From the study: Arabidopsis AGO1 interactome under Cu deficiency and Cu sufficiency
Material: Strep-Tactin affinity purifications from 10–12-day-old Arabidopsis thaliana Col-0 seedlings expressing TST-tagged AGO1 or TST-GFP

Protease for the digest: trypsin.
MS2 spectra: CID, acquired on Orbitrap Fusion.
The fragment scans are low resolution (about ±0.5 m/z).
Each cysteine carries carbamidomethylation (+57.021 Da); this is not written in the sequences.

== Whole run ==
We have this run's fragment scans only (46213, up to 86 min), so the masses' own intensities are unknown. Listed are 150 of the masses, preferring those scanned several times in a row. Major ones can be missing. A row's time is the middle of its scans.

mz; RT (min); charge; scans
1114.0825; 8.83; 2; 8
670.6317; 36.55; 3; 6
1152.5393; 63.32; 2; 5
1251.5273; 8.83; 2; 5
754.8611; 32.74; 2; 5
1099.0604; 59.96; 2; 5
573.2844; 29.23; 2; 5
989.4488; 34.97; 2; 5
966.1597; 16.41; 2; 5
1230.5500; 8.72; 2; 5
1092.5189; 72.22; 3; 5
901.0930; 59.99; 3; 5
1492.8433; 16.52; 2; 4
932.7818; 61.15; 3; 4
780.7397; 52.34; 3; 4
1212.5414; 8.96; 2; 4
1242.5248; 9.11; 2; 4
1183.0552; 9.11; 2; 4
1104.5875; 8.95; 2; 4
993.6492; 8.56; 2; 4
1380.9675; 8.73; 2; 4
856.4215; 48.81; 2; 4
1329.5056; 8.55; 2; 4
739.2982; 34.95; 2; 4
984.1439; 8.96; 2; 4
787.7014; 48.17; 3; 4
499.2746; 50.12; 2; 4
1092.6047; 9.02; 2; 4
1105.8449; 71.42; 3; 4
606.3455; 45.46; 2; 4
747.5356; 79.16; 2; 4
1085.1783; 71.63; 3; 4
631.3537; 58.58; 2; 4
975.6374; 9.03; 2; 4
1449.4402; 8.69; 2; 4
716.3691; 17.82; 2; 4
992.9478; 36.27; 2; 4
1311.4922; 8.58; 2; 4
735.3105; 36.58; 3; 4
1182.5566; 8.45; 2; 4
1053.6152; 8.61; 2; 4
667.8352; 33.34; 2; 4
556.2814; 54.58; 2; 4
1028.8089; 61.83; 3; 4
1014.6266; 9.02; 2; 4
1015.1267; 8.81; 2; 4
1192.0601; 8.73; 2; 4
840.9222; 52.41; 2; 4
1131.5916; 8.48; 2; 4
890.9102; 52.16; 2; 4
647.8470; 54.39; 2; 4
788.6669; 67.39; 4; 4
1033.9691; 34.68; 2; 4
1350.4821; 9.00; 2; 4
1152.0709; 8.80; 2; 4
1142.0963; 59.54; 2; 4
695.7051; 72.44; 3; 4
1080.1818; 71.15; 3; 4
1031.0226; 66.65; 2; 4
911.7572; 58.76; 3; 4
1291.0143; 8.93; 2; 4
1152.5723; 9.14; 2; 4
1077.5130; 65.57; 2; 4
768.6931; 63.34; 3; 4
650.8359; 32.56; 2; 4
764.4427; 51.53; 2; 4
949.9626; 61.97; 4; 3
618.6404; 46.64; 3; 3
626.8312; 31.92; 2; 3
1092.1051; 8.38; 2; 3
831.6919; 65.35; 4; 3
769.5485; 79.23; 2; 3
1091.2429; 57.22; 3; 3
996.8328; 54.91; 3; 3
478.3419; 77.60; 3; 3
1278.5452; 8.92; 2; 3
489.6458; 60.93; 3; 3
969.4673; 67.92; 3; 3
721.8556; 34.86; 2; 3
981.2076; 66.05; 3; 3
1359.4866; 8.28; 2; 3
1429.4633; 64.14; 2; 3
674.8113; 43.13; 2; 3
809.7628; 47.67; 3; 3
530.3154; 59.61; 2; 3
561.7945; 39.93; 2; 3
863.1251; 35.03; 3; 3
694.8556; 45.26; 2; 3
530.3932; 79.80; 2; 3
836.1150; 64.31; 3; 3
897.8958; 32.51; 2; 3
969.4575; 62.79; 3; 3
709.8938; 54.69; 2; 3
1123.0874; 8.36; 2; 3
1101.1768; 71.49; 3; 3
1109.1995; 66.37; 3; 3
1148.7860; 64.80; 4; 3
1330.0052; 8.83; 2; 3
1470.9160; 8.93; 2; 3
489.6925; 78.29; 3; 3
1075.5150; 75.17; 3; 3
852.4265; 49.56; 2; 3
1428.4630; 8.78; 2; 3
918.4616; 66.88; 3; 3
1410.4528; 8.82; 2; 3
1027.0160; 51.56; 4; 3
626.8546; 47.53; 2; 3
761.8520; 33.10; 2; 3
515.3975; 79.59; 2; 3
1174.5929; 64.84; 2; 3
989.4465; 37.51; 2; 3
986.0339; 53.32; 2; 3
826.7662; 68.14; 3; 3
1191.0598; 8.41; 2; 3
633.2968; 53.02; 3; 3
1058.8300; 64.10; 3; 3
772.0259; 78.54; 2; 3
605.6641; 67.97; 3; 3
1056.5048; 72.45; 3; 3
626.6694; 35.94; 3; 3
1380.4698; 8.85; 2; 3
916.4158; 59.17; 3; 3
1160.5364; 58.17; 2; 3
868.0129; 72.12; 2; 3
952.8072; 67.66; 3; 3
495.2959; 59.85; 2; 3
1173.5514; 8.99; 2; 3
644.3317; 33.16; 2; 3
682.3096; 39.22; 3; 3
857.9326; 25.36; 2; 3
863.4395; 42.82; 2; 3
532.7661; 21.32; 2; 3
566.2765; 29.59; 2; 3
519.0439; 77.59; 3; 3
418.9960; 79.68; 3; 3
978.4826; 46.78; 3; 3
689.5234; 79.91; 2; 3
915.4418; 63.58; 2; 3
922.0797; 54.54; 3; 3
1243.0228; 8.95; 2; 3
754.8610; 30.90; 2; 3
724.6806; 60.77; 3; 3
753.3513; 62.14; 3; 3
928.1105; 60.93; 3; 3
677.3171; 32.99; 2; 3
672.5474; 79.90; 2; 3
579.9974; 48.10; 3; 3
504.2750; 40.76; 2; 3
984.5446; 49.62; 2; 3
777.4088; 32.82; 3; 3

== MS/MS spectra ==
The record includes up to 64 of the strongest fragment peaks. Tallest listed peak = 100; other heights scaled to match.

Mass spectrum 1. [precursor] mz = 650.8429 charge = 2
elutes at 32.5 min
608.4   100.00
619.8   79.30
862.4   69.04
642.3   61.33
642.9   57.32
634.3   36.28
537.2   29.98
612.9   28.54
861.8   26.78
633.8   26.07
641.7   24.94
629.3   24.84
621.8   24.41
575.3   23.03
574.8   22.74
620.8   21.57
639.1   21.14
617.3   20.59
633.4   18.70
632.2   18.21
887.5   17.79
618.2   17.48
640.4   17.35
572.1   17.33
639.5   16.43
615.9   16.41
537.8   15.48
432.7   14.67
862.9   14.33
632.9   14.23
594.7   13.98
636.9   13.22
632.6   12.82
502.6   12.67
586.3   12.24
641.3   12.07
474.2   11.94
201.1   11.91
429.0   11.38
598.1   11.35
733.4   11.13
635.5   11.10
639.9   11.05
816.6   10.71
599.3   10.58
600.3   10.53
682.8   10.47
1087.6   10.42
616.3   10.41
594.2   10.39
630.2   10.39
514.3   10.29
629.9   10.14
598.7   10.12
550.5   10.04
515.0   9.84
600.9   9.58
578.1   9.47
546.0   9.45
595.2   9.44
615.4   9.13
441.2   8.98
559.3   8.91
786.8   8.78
Peak identities:
617.3: y6
816.6: y8 +QA
887.5: y9 +A
537.2: y10++ +W
641.7: precursor-H2O++
Putative peptide: LNWAQAGAGEKR
Match confidence: 90%
Protein: Polyadenylate-binding protein RBP45A (RBP45A, Q9FPJ8)

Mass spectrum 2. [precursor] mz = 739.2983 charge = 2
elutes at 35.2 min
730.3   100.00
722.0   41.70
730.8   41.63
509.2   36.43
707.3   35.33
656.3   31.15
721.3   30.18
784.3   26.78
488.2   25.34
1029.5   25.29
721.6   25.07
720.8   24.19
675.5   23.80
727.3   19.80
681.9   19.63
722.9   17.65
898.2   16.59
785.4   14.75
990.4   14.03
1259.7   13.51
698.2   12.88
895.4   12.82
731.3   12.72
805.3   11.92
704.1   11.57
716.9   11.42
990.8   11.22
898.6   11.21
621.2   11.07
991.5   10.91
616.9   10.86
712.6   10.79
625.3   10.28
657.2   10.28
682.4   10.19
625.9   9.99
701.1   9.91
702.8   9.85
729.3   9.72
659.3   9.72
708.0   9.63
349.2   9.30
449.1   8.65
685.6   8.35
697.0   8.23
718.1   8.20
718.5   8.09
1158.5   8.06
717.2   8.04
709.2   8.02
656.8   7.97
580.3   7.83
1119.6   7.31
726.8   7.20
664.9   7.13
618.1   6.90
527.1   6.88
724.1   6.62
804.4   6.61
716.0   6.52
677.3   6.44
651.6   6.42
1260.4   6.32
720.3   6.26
Peak identities:
349.2: y3 +SSR
509.2: y4 +C
656.3: y5 +F
727.3: y6 +A
784.3: y7 +G
898.2: y8 +N
1029.5: y9 +M
1158.5: y10 +E
1259.7: y11 +T
704.1: y12++ +M(+15.99)
449.1: b4
580.3: b5 +M
677.3: b6-NH3
804.4: b8-H2O
805.3: b8-NH3
730.3: precursor-H2O++
785.4: y7 13C
Putative peptide: AM(+15.99)TEMNGAFCSSR
Match confidence: 99%
Protein: Polyadenylate-binding protein RBP47A (RBP47A, F4I3B3)

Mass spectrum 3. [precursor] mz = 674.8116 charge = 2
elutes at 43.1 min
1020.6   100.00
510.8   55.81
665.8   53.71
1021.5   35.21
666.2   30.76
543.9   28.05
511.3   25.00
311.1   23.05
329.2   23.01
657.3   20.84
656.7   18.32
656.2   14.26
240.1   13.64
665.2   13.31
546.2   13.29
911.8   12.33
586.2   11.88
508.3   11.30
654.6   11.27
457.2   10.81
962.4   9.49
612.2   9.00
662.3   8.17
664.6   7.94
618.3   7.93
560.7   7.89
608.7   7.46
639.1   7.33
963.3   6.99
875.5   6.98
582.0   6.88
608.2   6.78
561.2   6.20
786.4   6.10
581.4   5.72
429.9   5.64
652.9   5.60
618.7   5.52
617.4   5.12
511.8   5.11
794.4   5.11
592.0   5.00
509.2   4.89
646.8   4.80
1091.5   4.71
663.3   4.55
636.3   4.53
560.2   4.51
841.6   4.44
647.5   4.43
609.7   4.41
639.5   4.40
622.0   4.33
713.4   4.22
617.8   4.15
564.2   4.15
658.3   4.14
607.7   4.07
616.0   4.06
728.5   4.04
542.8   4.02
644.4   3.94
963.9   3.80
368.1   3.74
Peak identities:
508.3: y4
636.3: y5 +Q
794.4: y7 +GT
1020.6: y9 +PE
510.8: y9++
1091.5: y10 +A
546.2: y10++
329.2: b4
612.2: b7 +PEG
713.4: b8 +T
240.1: b3-H2O
311.1: b4-H2O
665.8: precursor-H2O++
509.2: y4 13C
1021.5: y9 13C
Putative peptide: (+42.01)-AGSAPEGTQFDAR
Match confidence: 99%
Protein: Eukaryotic initiation factor 4A-1 (EIF4A1, P41376)

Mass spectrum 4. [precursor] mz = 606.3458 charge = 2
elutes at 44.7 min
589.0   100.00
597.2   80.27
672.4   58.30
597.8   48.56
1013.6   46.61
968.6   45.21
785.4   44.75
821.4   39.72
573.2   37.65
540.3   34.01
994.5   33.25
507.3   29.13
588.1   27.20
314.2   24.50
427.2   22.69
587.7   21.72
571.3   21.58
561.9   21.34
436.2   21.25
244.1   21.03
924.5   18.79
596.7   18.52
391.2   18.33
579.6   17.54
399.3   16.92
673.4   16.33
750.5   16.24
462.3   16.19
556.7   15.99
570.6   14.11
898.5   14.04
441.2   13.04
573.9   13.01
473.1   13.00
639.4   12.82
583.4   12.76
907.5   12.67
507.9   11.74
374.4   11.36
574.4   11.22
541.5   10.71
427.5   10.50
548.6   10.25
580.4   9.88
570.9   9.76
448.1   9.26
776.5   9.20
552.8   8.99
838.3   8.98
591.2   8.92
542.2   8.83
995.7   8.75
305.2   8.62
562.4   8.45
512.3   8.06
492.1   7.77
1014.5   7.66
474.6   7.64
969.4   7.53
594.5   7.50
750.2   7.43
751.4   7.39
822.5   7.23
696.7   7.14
Peak identities:
305.2: y3 +SKA
436.2: y4 +M
573.2: y5 +H
672.4: y6 +V
785.4: y7 +I
898.5: y8 +L
1013.6: y9 +D
507.3: y9++
314.2: b3 +VVD
427.2: b4 +L
540.3: b5 +I
639.4: b6 +V
776.5: b7 +H
907.5: b8 +M
994.5: b9 +S
399.3: a4
512.3: a5
597.2: precursor-H2O++
673.4: y6 13C
1014.5: y9 13C
Putative peptide: VVDLIVHMSKA
Match confidence: 99%
Protein: Glyceraldehyde-3-phosphate dehydrogenase GAPC2, cytosolic (GAPC2, Q9FX54) (or a close relative)

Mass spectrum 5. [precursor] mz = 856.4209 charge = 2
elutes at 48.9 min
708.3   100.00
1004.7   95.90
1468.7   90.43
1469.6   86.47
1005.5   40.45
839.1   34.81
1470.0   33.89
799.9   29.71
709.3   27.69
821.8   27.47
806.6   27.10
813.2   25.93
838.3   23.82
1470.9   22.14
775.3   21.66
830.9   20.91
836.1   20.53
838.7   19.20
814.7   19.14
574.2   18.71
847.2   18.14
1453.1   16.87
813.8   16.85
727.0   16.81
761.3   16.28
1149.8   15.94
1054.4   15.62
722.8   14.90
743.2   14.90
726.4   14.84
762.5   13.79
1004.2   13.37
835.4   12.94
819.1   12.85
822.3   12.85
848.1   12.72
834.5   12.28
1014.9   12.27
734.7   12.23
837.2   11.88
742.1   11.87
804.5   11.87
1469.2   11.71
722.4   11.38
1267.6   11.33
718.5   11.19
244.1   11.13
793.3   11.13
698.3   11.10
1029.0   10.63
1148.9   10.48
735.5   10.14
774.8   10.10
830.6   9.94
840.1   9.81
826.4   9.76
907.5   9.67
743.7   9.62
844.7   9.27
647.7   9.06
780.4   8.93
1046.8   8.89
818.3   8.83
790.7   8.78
Peak identities:
244.1: y2 +PK
574.2: y5 +SKD
907.5: y8 +LGY
1004.7: y9 +P
708.3: b7
1468.7: b14
709.3: b7 13C
1005.5: y9 13C
Putative peptide: YPGGAFDPLGYSKDPK
Match confidence: 90%
Protein: Chlorophyll a-b binding protein 6, chloroplastic (LHCA1, Q01667)

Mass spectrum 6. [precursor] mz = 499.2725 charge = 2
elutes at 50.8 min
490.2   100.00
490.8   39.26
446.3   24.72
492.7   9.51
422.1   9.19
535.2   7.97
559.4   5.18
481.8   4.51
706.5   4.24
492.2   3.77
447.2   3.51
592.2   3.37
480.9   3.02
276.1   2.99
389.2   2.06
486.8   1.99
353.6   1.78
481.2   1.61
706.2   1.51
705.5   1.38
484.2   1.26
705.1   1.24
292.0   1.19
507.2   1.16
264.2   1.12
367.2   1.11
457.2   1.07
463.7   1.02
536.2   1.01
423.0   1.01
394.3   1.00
Peak identities:
276.1: y2 +EK
389.2: y3 +L
446.3: y4 +G
559.4: y5 +L
706.5: y6 +F
422.1: b3-NH3
535.2: b4-NH3
592.2: b5-NH3
490.2: precursor-H2O++
423.0: b3-NH3 13C
447.2: y4 13C
536.2: b4-NH3 13C
Putative peptide: QYFLGLEK
Match confidence: 99%
Protein: Photosystem I chlorophyll a/b-binding protein 3-1, chloroplastic (LHCA3, Q9SY97)

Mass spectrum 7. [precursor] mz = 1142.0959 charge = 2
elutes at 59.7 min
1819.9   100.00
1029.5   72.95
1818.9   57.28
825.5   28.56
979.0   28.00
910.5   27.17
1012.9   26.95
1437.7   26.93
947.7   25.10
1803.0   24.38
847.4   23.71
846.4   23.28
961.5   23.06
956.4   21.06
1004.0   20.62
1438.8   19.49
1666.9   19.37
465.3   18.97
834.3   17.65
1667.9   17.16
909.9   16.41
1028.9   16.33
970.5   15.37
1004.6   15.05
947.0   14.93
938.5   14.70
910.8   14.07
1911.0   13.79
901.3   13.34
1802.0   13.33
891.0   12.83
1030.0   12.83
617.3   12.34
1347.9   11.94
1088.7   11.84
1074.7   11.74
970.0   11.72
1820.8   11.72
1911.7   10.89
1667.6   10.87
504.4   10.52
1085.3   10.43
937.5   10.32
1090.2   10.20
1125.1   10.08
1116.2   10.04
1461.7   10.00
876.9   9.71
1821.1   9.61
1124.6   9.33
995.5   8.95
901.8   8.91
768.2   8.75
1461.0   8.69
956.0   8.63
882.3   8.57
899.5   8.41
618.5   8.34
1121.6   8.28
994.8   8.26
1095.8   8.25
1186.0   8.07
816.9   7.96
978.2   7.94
Peak identities:
504.4: y4
617.3: y5 +I
846.4: y7 +ND
961.5: y8 +D
1074.7: y9 +L
1818.9: y16
909.9: y16++
978.2: y17++ +H
1028.9: y18++ +T
465.3: b4
937.5: b8
1437.7: b13
1666.9: b15 +ND
1911.0: b17 +IM
956.0: b17++
1438.8: b13 13C
Putative peptide: IITHPNFNGNTLDNDIMLIK
Match confidence: 99%
Protein: Trypsin (P00761, Sus scrofa), a common contaminant

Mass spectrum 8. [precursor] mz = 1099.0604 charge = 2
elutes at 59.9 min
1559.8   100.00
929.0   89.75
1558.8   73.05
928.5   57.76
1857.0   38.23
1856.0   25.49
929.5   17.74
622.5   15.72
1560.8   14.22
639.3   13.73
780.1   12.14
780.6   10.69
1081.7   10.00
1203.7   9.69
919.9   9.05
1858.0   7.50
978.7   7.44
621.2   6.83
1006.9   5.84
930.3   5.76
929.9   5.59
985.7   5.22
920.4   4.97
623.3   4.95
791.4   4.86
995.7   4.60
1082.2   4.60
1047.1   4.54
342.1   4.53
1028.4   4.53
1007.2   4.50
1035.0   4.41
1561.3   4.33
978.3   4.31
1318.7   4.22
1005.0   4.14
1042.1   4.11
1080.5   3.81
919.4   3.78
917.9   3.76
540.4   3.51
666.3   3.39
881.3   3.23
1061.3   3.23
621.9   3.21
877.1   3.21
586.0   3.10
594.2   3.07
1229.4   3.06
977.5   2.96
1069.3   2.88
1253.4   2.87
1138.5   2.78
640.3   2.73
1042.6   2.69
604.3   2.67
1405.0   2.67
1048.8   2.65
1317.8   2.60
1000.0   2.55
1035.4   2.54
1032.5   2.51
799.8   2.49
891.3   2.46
Peak identities:
791.4: y7
919.4: y8 +Q
1032.5: y9 +L
1317.8: y12 +DGL
1558.8: y15 +PGS
780.1: y15++
1856.0: y18 +PTV
928.5: y18++
978.3: y19++ +V
1042.1: y21++ +AG
342.1: b4
540.4: b6 +PT
639.3: b7 +V
621.2: b7-H2O
622.5: b7-NH3
977.5: b11-H2O
1035.4: b12-NH3
919.9: y18-H2O++ or y18-NH3++
623.3: b7-NH3 13C
640.3: b7 13C
Putative peptide: NAGVPTVPGSDGLLQSTEEAVR
Match confidence: 99%
Protein: Biotin carboxylase, chloroplastic (CAC2, O04983)

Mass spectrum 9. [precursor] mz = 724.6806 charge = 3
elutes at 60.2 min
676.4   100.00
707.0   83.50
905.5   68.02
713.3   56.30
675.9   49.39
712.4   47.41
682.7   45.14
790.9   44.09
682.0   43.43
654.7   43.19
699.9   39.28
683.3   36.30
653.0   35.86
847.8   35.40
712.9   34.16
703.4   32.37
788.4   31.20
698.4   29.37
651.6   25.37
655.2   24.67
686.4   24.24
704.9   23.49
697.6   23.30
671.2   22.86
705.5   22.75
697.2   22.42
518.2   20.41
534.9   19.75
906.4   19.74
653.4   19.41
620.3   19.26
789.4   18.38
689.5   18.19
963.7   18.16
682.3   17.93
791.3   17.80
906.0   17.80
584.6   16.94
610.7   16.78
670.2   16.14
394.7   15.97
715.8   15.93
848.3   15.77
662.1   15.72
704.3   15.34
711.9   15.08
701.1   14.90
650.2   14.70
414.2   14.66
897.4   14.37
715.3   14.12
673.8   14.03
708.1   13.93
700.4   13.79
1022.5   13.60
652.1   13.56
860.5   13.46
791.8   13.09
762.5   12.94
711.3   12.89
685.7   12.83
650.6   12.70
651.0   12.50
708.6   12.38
Peak identities:
518.2: y4
655.2: y5 +H
712.4: y6 +G
584.6: y10++
676.4: y12++ +IA
704.9: y13++ +G
762.5: y14++ +D
790.9: y15++ +G
847.8: y16++ +N
905.5: y17++ +D
653.0: y18+++ +M(+15.99)
1022.5: y19++ +S
Putative peptide: AGSM(+15.99)DNGDGIAVGWLGHPVFR
Match confidence: 99%
Protein: Photosystem II CP47 reaction center protein (psbB, P56777)

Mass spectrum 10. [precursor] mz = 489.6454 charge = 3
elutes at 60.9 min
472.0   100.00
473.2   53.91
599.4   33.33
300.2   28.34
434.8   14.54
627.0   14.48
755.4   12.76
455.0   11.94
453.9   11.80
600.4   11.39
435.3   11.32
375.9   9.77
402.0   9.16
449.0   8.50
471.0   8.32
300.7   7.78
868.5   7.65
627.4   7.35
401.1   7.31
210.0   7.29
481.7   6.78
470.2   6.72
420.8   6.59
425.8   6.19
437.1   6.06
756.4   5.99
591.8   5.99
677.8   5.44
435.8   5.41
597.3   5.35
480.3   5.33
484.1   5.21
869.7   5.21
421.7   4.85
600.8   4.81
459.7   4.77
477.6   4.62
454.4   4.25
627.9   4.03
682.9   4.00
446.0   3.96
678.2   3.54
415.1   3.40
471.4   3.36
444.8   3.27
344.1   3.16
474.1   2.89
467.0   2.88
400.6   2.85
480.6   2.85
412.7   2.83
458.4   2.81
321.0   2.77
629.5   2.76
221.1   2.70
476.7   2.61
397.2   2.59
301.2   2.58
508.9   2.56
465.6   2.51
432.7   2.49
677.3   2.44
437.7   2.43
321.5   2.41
Peak identities:
599.4: y5
300.2: y5++
471.0: y8++ +DII
627.0: y11++ +AIK
755.4: b7
868.5: b8 +I
434.8: b8++
600.4: y5 13C
756.4: b7 13C
869.7: b8 13C
Putative peptide: ITAIKDIIPILEK
Match confidence: 99%
Protein: Chaperonin 60 subunit alpha 1, chloroplastic (CPN60A1, P21238)

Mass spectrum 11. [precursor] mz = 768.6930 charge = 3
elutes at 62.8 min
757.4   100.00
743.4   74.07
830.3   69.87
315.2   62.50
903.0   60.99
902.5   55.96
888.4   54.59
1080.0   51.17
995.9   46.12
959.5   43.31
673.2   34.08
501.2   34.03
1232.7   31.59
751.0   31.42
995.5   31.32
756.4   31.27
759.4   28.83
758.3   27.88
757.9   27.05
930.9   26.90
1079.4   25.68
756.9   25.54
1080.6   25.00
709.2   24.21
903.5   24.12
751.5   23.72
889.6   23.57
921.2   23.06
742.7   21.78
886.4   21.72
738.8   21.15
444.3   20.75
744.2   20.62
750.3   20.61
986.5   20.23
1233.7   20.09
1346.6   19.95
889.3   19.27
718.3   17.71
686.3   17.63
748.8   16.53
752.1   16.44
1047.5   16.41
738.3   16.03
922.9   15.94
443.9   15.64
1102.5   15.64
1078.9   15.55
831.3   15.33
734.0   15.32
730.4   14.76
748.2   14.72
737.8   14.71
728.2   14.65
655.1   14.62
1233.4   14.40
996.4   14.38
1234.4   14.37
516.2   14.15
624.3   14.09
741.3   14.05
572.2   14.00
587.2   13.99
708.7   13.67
Peak identities:
315.2: y3 +PAK
444.3: y4 +E
501.2: y5 +G
572.2: y6 +A
686.3: y7 +N
743.4: y8 +G
830.3: y9 +S
959.5: y10 +E
757.4: b7
888.4: b8 +M
1232.7: b12
673.2: b13++ +L
737.8: b14++ +E
902.5: b18++
930.9: b19++ +G
995.9: b20++ +E
1080.0: b22++ +PA
986.5: b20-H2O++
744.2: y8 13C
831.3: y9 13C
889.3: b8 13C
Putative peptide: MGINPIMMSAGELESGNAGEPAK
Match confidence: 99%
Protein: Ribulose bisphosphate carboxylase/oxygenase activase, chloroplastic (RCA, P10896)

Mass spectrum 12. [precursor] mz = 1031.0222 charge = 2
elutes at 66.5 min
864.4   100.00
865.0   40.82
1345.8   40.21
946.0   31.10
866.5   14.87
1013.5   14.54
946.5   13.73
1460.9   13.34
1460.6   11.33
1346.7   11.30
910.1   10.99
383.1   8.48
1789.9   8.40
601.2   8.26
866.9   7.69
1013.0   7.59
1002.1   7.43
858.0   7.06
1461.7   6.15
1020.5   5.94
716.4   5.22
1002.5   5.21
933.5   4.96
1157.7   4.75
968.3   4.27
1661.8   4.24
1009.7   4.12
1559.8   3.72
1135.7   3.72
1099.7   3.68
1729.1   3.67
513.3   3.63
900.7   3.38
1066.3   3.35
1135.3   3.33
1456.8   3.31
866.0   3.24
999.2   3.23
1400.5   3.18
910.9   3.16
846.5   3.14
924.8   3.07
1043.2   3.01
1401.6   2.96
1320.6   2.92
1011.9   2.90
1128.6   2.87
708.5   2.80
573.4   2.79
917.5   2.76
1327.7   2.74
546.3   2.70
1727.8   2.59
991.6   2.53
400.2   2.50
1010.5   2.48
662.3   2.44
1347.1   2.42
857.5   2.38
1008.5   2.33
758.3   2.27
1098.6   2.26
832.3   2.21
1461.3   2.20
Peak identities:
400.2: y3 +QPR
513.3: y4 +L
832.3: y7 +STM
933.5: y8 +T
1020.5: y9 +S
1135.7: y10 +D
1345.8: y12 +PL
1460.9: y13 +D
1559.8: y14 +V
1727.8: y16 +PA
864.4: y16++
946.0: y17++ +Y
601.2: b6
716.4: b7 +D
1128.6: b11
1661.8: b16
1789.9: b17 +Q
383.1: y3-NH3
1327.7: y12-H2O
573.4: a6
1013.5: a10
1346.7: y12 13C
Putative peptide: GIYPAVDPLDSTSTMLQPR
Match confidence: 99%
Protein: ATP synthase subunit beta, chloroplastic (atpB, P19366)

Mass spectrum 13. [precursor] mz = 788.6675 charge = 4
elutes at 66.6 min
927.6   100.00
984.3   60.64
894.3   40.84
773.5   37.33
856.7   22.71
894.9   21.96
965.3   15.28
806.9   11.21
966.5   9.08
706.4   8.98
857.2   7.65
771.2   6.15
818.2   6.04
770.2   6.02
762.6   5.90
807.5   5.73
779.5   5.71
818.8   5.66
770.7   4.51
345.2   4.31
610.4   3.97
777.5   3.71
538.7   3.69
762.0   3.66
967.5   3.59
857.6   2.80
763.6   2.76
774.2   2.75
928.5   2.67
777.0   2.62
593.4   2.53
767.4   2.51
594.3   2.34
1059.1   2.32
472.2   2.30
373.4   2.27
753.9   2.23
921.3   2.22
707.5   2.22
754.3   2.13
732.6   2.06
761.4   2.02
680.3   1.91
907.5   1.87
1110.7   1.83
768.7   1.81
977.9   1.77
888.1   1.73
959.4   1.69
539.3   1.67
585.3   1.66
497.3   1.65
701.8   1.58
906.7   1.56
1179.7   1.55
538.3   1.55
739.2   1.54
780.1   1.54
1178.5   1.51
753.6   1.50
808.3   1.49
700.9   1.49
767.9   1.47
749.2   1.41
Peak identities:
706.4: y6
806.9: y14++
927.6: y26+++
965.3: y27+++ +I
984.3: y28+++ +G
373.4: b4
856.7: y15++ or y24+++
894.3: y25+++ or b26+++
707.5: y6 13C
Putative peptide: TTGIVLDSGDGVSHTVPIYEGFSLPHAILR
Match confidence: 75%
Lower-ranked matches: TTGIVLDSGDGVSHTVPIYEGYALPHAILR 25%
Another sequence also explains some of the peaks.
Protein: Actin-2 (ACT2, Q96292) (or a close relative), if the peptide is right

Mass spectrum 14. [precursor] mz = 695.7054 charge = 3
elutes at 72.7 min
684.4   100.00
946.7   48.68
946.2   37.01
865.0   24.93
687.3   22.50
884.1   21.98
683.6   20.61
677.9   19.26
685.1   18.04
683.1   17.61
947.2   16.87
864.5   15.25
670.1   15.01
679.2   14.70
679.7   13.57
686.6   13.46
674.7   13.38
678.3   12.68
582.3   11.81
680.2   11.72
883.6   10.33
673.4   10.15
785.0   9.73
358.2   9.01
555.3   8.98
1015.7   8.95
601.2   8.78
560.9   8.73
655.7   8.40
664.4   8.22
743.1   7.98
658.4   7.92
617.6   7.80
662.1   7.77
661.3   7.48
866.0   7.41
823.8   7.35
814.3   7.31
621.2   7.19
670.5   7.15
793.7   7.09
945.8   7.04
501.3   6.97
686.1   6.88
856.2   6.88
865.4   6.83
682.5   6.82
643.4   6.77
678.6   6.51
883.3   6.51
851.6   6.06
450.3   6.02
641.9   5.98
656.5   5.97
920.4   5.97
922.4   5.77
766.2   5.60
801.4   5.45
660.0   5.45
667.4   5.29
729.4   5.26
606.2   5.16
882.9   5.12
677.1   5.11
Peak identities:
501.3: y4
729.4: y6 +LD
865.0: y16++
946.2: y17++ +Y
358.2: b3 +GHY
679.2: b13++
670.1: b13-H2O++
Putative peptide: GHYTEGAELIDAVLDVVRK
Match confidence: 90%
Protein: Tubulin beta-6 chain (TUBB6, P29514) (or a close relative)

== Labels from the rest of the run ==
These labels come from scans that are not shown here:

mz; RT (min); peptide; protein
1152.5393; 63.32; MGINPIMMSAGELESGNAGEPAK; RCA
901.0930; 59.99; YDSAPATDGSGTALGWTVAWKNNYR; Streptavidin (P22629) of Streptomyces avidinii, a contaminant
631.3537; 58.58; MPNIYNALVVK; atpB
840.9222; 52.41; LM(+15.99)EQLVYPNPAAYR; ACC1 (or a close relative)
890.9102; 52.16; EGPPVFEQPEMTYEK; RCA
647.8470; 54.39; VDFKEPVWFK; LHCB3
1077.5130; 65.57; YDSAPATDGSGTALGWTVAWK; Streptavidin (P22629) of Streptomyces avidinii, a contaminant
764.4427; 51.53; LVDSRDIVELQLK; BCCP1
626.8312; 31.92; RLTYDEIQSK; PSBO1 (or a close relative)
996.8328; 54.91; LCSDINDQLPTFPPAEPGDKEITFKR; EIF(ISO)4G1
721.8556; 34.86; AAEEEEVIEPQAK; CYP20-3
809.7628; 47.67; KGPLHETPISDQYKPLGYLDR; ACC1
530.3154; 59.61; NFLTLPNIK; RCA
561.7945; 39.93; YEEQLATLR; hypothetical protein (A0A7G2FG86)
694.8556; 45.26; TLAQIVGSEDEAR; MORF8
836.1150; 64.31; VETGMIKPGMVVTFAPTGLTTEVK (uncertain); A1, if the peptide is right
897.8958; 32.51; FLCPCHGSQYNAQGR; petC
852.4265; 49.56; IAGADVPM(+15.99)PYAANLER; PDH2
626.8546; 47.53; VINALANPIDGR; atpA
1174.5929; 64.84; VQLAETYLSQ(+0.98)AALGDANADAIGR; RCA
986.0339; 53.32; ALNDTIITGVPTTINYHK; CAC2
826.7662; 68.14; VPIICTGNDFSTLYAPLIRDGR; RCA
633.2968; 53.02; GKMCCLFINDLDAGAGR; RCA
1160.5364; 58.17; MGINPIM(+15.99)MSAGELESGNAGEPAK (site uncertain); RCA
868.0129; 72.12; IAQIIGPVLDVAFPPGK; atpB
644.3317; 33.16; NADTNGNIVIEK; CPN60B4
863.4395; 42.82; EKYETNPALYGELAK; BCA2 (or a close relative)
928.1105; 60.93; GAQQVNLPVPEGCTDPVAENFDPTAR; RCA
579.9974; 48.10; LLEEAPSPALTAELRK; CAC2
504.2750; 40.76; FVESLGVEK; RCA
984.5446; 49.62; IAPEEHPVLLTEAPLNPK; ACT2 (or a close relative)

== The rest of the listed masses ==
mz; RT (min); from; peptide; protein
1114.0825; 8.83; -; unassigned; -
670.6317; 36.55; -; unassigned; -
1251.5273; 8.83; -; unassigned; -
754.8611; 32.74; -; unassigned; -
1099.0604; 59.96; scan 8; NAGVPTVPGSDGLLQSTEEAVR; CAC2
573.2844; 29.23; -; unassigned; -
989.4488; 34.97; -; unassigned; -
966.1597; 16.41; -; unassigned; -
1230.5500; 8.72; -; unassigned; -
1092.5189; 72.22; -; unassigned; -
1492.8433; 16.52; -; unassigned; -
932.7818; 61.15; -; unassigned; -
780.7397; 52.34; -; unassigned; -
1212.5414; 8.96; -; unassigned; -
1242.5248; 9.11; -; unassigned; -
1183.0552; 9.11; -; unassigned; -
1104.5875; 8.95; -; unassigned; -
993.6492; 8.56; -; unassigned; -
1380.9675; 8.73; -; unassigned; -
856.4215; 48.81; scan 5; YPGGAFDPLGYSKDPK; LHCA1
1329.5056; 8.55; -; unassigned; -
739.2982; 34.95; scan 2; AM(+15.99)TEMNGAFCSSR; RBP47A
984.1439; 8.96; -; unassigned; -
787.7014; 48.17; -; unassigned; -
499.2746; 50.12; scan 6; QYFLGLEK; LHCA3
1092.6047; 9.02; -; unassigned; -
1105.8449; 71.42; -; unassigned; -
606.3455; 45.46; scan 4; VVDLIVHMSKA; GAPC2 (or a close relative)
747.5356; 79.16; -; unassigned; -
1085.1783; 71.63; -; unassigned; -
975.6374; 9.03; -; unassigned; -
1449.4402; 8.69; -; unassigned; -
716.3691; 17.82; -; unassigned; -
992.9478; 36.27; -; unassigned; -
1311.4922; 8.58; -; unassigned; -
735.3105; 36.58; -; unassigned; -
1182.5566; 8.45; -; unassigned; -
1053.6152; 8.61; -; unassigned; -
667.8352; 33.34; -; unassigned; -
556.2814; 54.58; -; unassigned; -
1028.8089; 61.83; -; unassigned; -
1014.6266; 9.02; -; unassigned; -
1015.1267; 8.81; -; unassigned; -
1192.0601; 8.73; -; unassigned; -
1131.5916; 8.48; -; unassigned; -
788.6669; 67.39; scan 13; TTGIVLDSGDGVSHTVPIYEGFSLPHAILR (uncertain); ACT2 (or a close relative), if the peptide is right
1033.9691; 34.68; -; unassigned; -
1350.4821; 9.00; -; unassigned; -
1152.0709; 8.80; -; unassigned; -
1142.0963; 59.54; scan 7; IITHPNFNGNTLDNDIMLIK; Trypsin (P00761) of Sus scrofa, a contaminant
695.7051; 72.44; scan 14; GHYTEGAELIDAVLDVVRK; TUBB6 (or a close relative)
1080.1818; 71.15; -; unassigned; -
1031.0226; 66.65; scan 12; GIYPAVDPLDSTSTMLQPR; atpB
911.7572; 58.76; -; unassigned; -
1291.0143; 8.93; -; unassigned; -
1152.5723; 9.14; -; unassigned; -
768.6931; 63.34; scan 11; MGINPIMMSAGELESGNAGEPAK; RCA
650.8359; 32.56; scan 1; LNWAQAGAGEKR; RBP45A
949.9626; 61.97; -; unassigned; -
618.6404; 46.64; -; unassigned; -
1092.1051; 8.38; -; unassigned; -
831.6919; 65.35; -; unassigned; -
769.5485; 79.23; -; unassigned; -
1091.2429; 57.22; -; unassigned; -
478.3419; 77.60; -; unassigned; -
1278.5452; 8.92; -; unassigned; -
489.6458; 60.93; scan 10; ITAIKDIIPILEK; CPN60A1
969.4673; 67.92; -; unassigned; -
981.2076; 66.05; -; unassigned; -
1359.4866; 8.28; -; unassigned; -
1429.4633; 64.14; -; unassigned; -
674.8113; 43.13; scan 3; (+42.01)-AGSAPEGTQFDAR; EIF4A1
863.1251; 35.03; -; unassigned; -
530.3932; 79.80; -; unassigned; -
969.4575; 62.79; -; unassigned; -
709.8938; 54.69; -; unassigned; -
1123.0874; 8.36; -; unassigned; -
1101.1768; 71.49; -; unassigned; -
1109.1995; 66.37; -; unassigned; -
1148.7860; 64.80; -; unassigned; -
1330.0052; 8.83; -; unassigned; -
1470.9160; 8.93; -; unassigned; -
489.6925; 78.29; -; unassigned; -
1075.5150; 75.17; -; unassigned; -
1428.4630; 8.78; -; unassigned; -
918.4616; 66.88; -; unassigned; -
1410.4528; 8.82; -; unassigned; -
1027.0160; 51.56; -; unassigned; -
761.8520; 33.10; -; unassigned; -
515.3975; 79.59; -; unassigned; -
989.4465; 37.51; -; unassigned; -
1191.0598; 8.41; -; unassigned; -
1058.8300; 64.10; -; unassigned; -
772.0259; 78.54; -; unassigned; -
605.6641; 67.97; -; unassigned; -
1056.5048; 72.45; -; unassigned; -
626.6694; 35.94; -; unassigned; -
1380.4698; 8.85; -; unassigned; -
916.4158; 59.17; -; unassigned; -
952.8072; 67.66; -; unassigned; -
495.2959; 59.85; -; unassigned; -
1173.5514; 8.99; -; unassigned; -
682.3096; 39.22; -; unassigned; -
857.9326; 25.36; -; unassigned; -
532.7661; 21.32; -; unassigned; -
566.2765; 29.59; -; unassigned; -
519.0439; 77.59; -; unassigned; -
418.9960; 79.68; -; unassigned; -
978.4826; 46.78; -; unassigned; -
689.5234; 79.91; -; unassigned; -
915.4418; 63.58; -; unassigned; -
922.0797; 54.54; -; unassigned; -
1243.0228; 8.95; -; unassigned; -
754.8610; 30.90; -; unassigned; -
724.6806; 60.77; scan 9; AGSM(+15.99)DNGDGIAVGWLGHPVFR; psbB
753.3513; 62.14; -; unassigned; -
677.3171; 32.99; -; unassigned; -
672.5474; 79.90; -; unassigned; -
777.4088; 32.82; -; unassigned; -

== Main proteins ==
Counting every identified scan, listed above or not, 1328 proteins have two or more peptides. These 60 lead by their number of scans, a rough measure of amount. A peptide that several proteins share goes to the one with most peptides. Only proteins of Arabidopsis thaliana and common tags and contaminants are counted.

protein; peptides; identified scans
Ribulose bisphosphate carboxylase/oxygenase activase, chloroplastic (RCA, P10896); 54; 241
Acetyl-CoA carboxylase 1 (ACC1, Q38970); 115; 162
Streptavidin (P22629, Streptomyces avidinii), a common contaminant; 8; 127
ATP synthase subunit beta, chloroplastic (atpB, P19366); 37; 120
Oxygen-evolving enhancer protein 1-1, chloroplastic (PSBO1, P23321); 37; 117
Trypsin (P00761, Sus scrofa), a common contaminant; 10; 98
Biotin carboxylase, chloroplastic (CAC2, O04983); 36; 96
Elongation factor 1-alpha 1 (A1, P0DH99); 28; 95
Keratin, type II cytoskeletal 1 (KRT1, P04264, Homo sapiens), a common contaminant; 48; 84
Ribulose bisphosphate carboxylase large chain (rbcL, O03042); 39; 84
Protein ESSENTIAL FOR POTEXVIRUS ACCUMULATION 1 (EXA1, Q9FMM3); 54; 83
Heat shock 70 kDa protein 6, chloroplastic (HSP70-6, Q9STW6); 50; 79
Alanine--tRNA ligase (ALATS, P36428); 52; 68
Glyceraldehyde-3-phosphate dehydrogenase GAPC2, cytosolic (GAPC2, Q9FX54); 31; 66
Serine hydroxymethyltransferase 1, mitochondrial (SHM1, Q9SZJ5); 30; 61
Chlorophyll a-b binding protein 2, chloroplastic (LHCB1.1, P0CJ48); 23; 60
Tubulin beta-3 chain (TUBB3, Q9ASR0); 28; 58
Chaperone protein ClpC1, chloroplastic (CLPC1, Q9FI56); 45; 56
Serine/threonine-protein phosphatase BSL1 (BSL1, Q8L7U5); 40; 56
Polyadenylate-binding protein RBP47A (RBP47A, F4I3B3); 18; 55
Eukaryotic translation initiation factor isoform 4G-1 (EIF(ISO)4G1, Q93ZT6); 45; 54
Heat shock 70 kDa protein 1 (HSP70-1, P22953); 38; 54
Keratin, type II cytoskeletal 2 epidermal (KRT2, P35908, Homo sapiens), a common contaminant; 41; 53
ATP synthase subunit alpha, chloroplastic (atpA, P56757); 23; 52
Glucose-1-phosphate adenylyltransferase large subunit 1, chloroplastic (ADG2, P55229); 33; 51
Photosystem II CP43 reaction center protein (psbC, P56778); 15; 51
Actin-2 (ACT2, Q96292); 27; 50
ADP,ATP carrier protein 1, mitochondrial (AAC1, P31167); 25; 49
Keratin, type I cytoskeletal 10 (KRT10, P13645, Homo sapiens), a common contaminant; 32; 48
ATP-dependent zinc metalloprotease FTSH 5, chloroplastic (FTSH5, Q9FH02); 30; 46
Acetyl-coenzyme A carboxylase carboxyl transferase subunit alpha, chloroplastic (CAC3, Q9LD43); 39; 45
Alpha-glucan water dikinase 1, chloroplastic (GWD1, Q9SAC6); 36; 44
Chaperonin 60 subunit alpha 1, chloroplastic (CPN60A1, P21238); 31; 44
Eukaryotic initiation factor 4A-1 (EIF4A1, P41376); 26; 44
ATP-dependent zinc metalloprotease FTSH 2, chloroplastic (FTSH2, O80860); 27; 43
Tubulin alpha-2 chain (TUBA2, B9DGT7) (or a close relative); 19; 43
Histone deacetylation protein Rxt3 (C24_LOCUS21566, A0A5S9Y2W4); 33; 42
Magnesium-chelatase subunit ChlI-1, chloroplastic (CHLI1, P16127); 30; 41
ATP synthase subunit alpha, mitochondrial (ATPA, P92549); 28; 41
Phospho-2-dehydro-3-deoxyheptonate aldolase 2, chloroplastic (DHS2, Q00218); 27; 41
Chorismate synthase (CBE1, Q56YR0); 31; 40
AT5G14540 protein (At5g14540, B9DHK3); 26; 40
Chlorophyll a-b binding protein CP26, chloroplastic (LHCB5, Q9XF89); 19; 40
Elongation factor Tu, chloroplastic (TUFA, P17745); 19; 40
Chlorophyll a-b binding protein 6, chloroplastic (LHCA1, Q01667); 14; 40
Calcium-binding EF hand family protein (AN1_LOCUS2300, A0A654ECX6); 31; 38
Photosystem I chlorophyll a/b-binding protein 3-1, chloroplastic (LHCA3, Q9SY97); 8; 38
Protein PLASTID TRANSCRIPTIONALLY ACTIVE 16, chloroplastic (PTAC16, Q9STF2); 29; 37
DEAD-box ATP-dependent RNA helicase 37 (RH37, Q84W89); 27; 37
GBF-interacting protein 1 N-terminal domain-containing protein (At1g29370, A0A178WAI2); 23; 37
Protein TIC110, chloroplastic (TIC110, Q8LPR9); 32; 36
Chaperonin 60 subunit beta 1, chloroplastic (CPN60B1, P21240); 32; 36
ATPase 2, plasma membrane-type (AHA2, P19456); 31; 36
Eukaryotic translation initiation factor 4G (EIF4G, Q76E23); 31; 36
Cell division control protein 48 homolog A (CDC48A, P54609); 30; 36
Uncharacterized protein At4g15545 (At4g15545, Q93W28); 25; 36
12S seed storage protein CRC (CRC, Q96318); 20; 36
KH domain-containing protein (At1g33680, Q0WLY0); 26; 35
Protein RAE1 (RAE1, Q38942); 19; 35
Photosystem I reaction center subunit III, chloroplastic (PSAF, Q9SHE8); 15; 35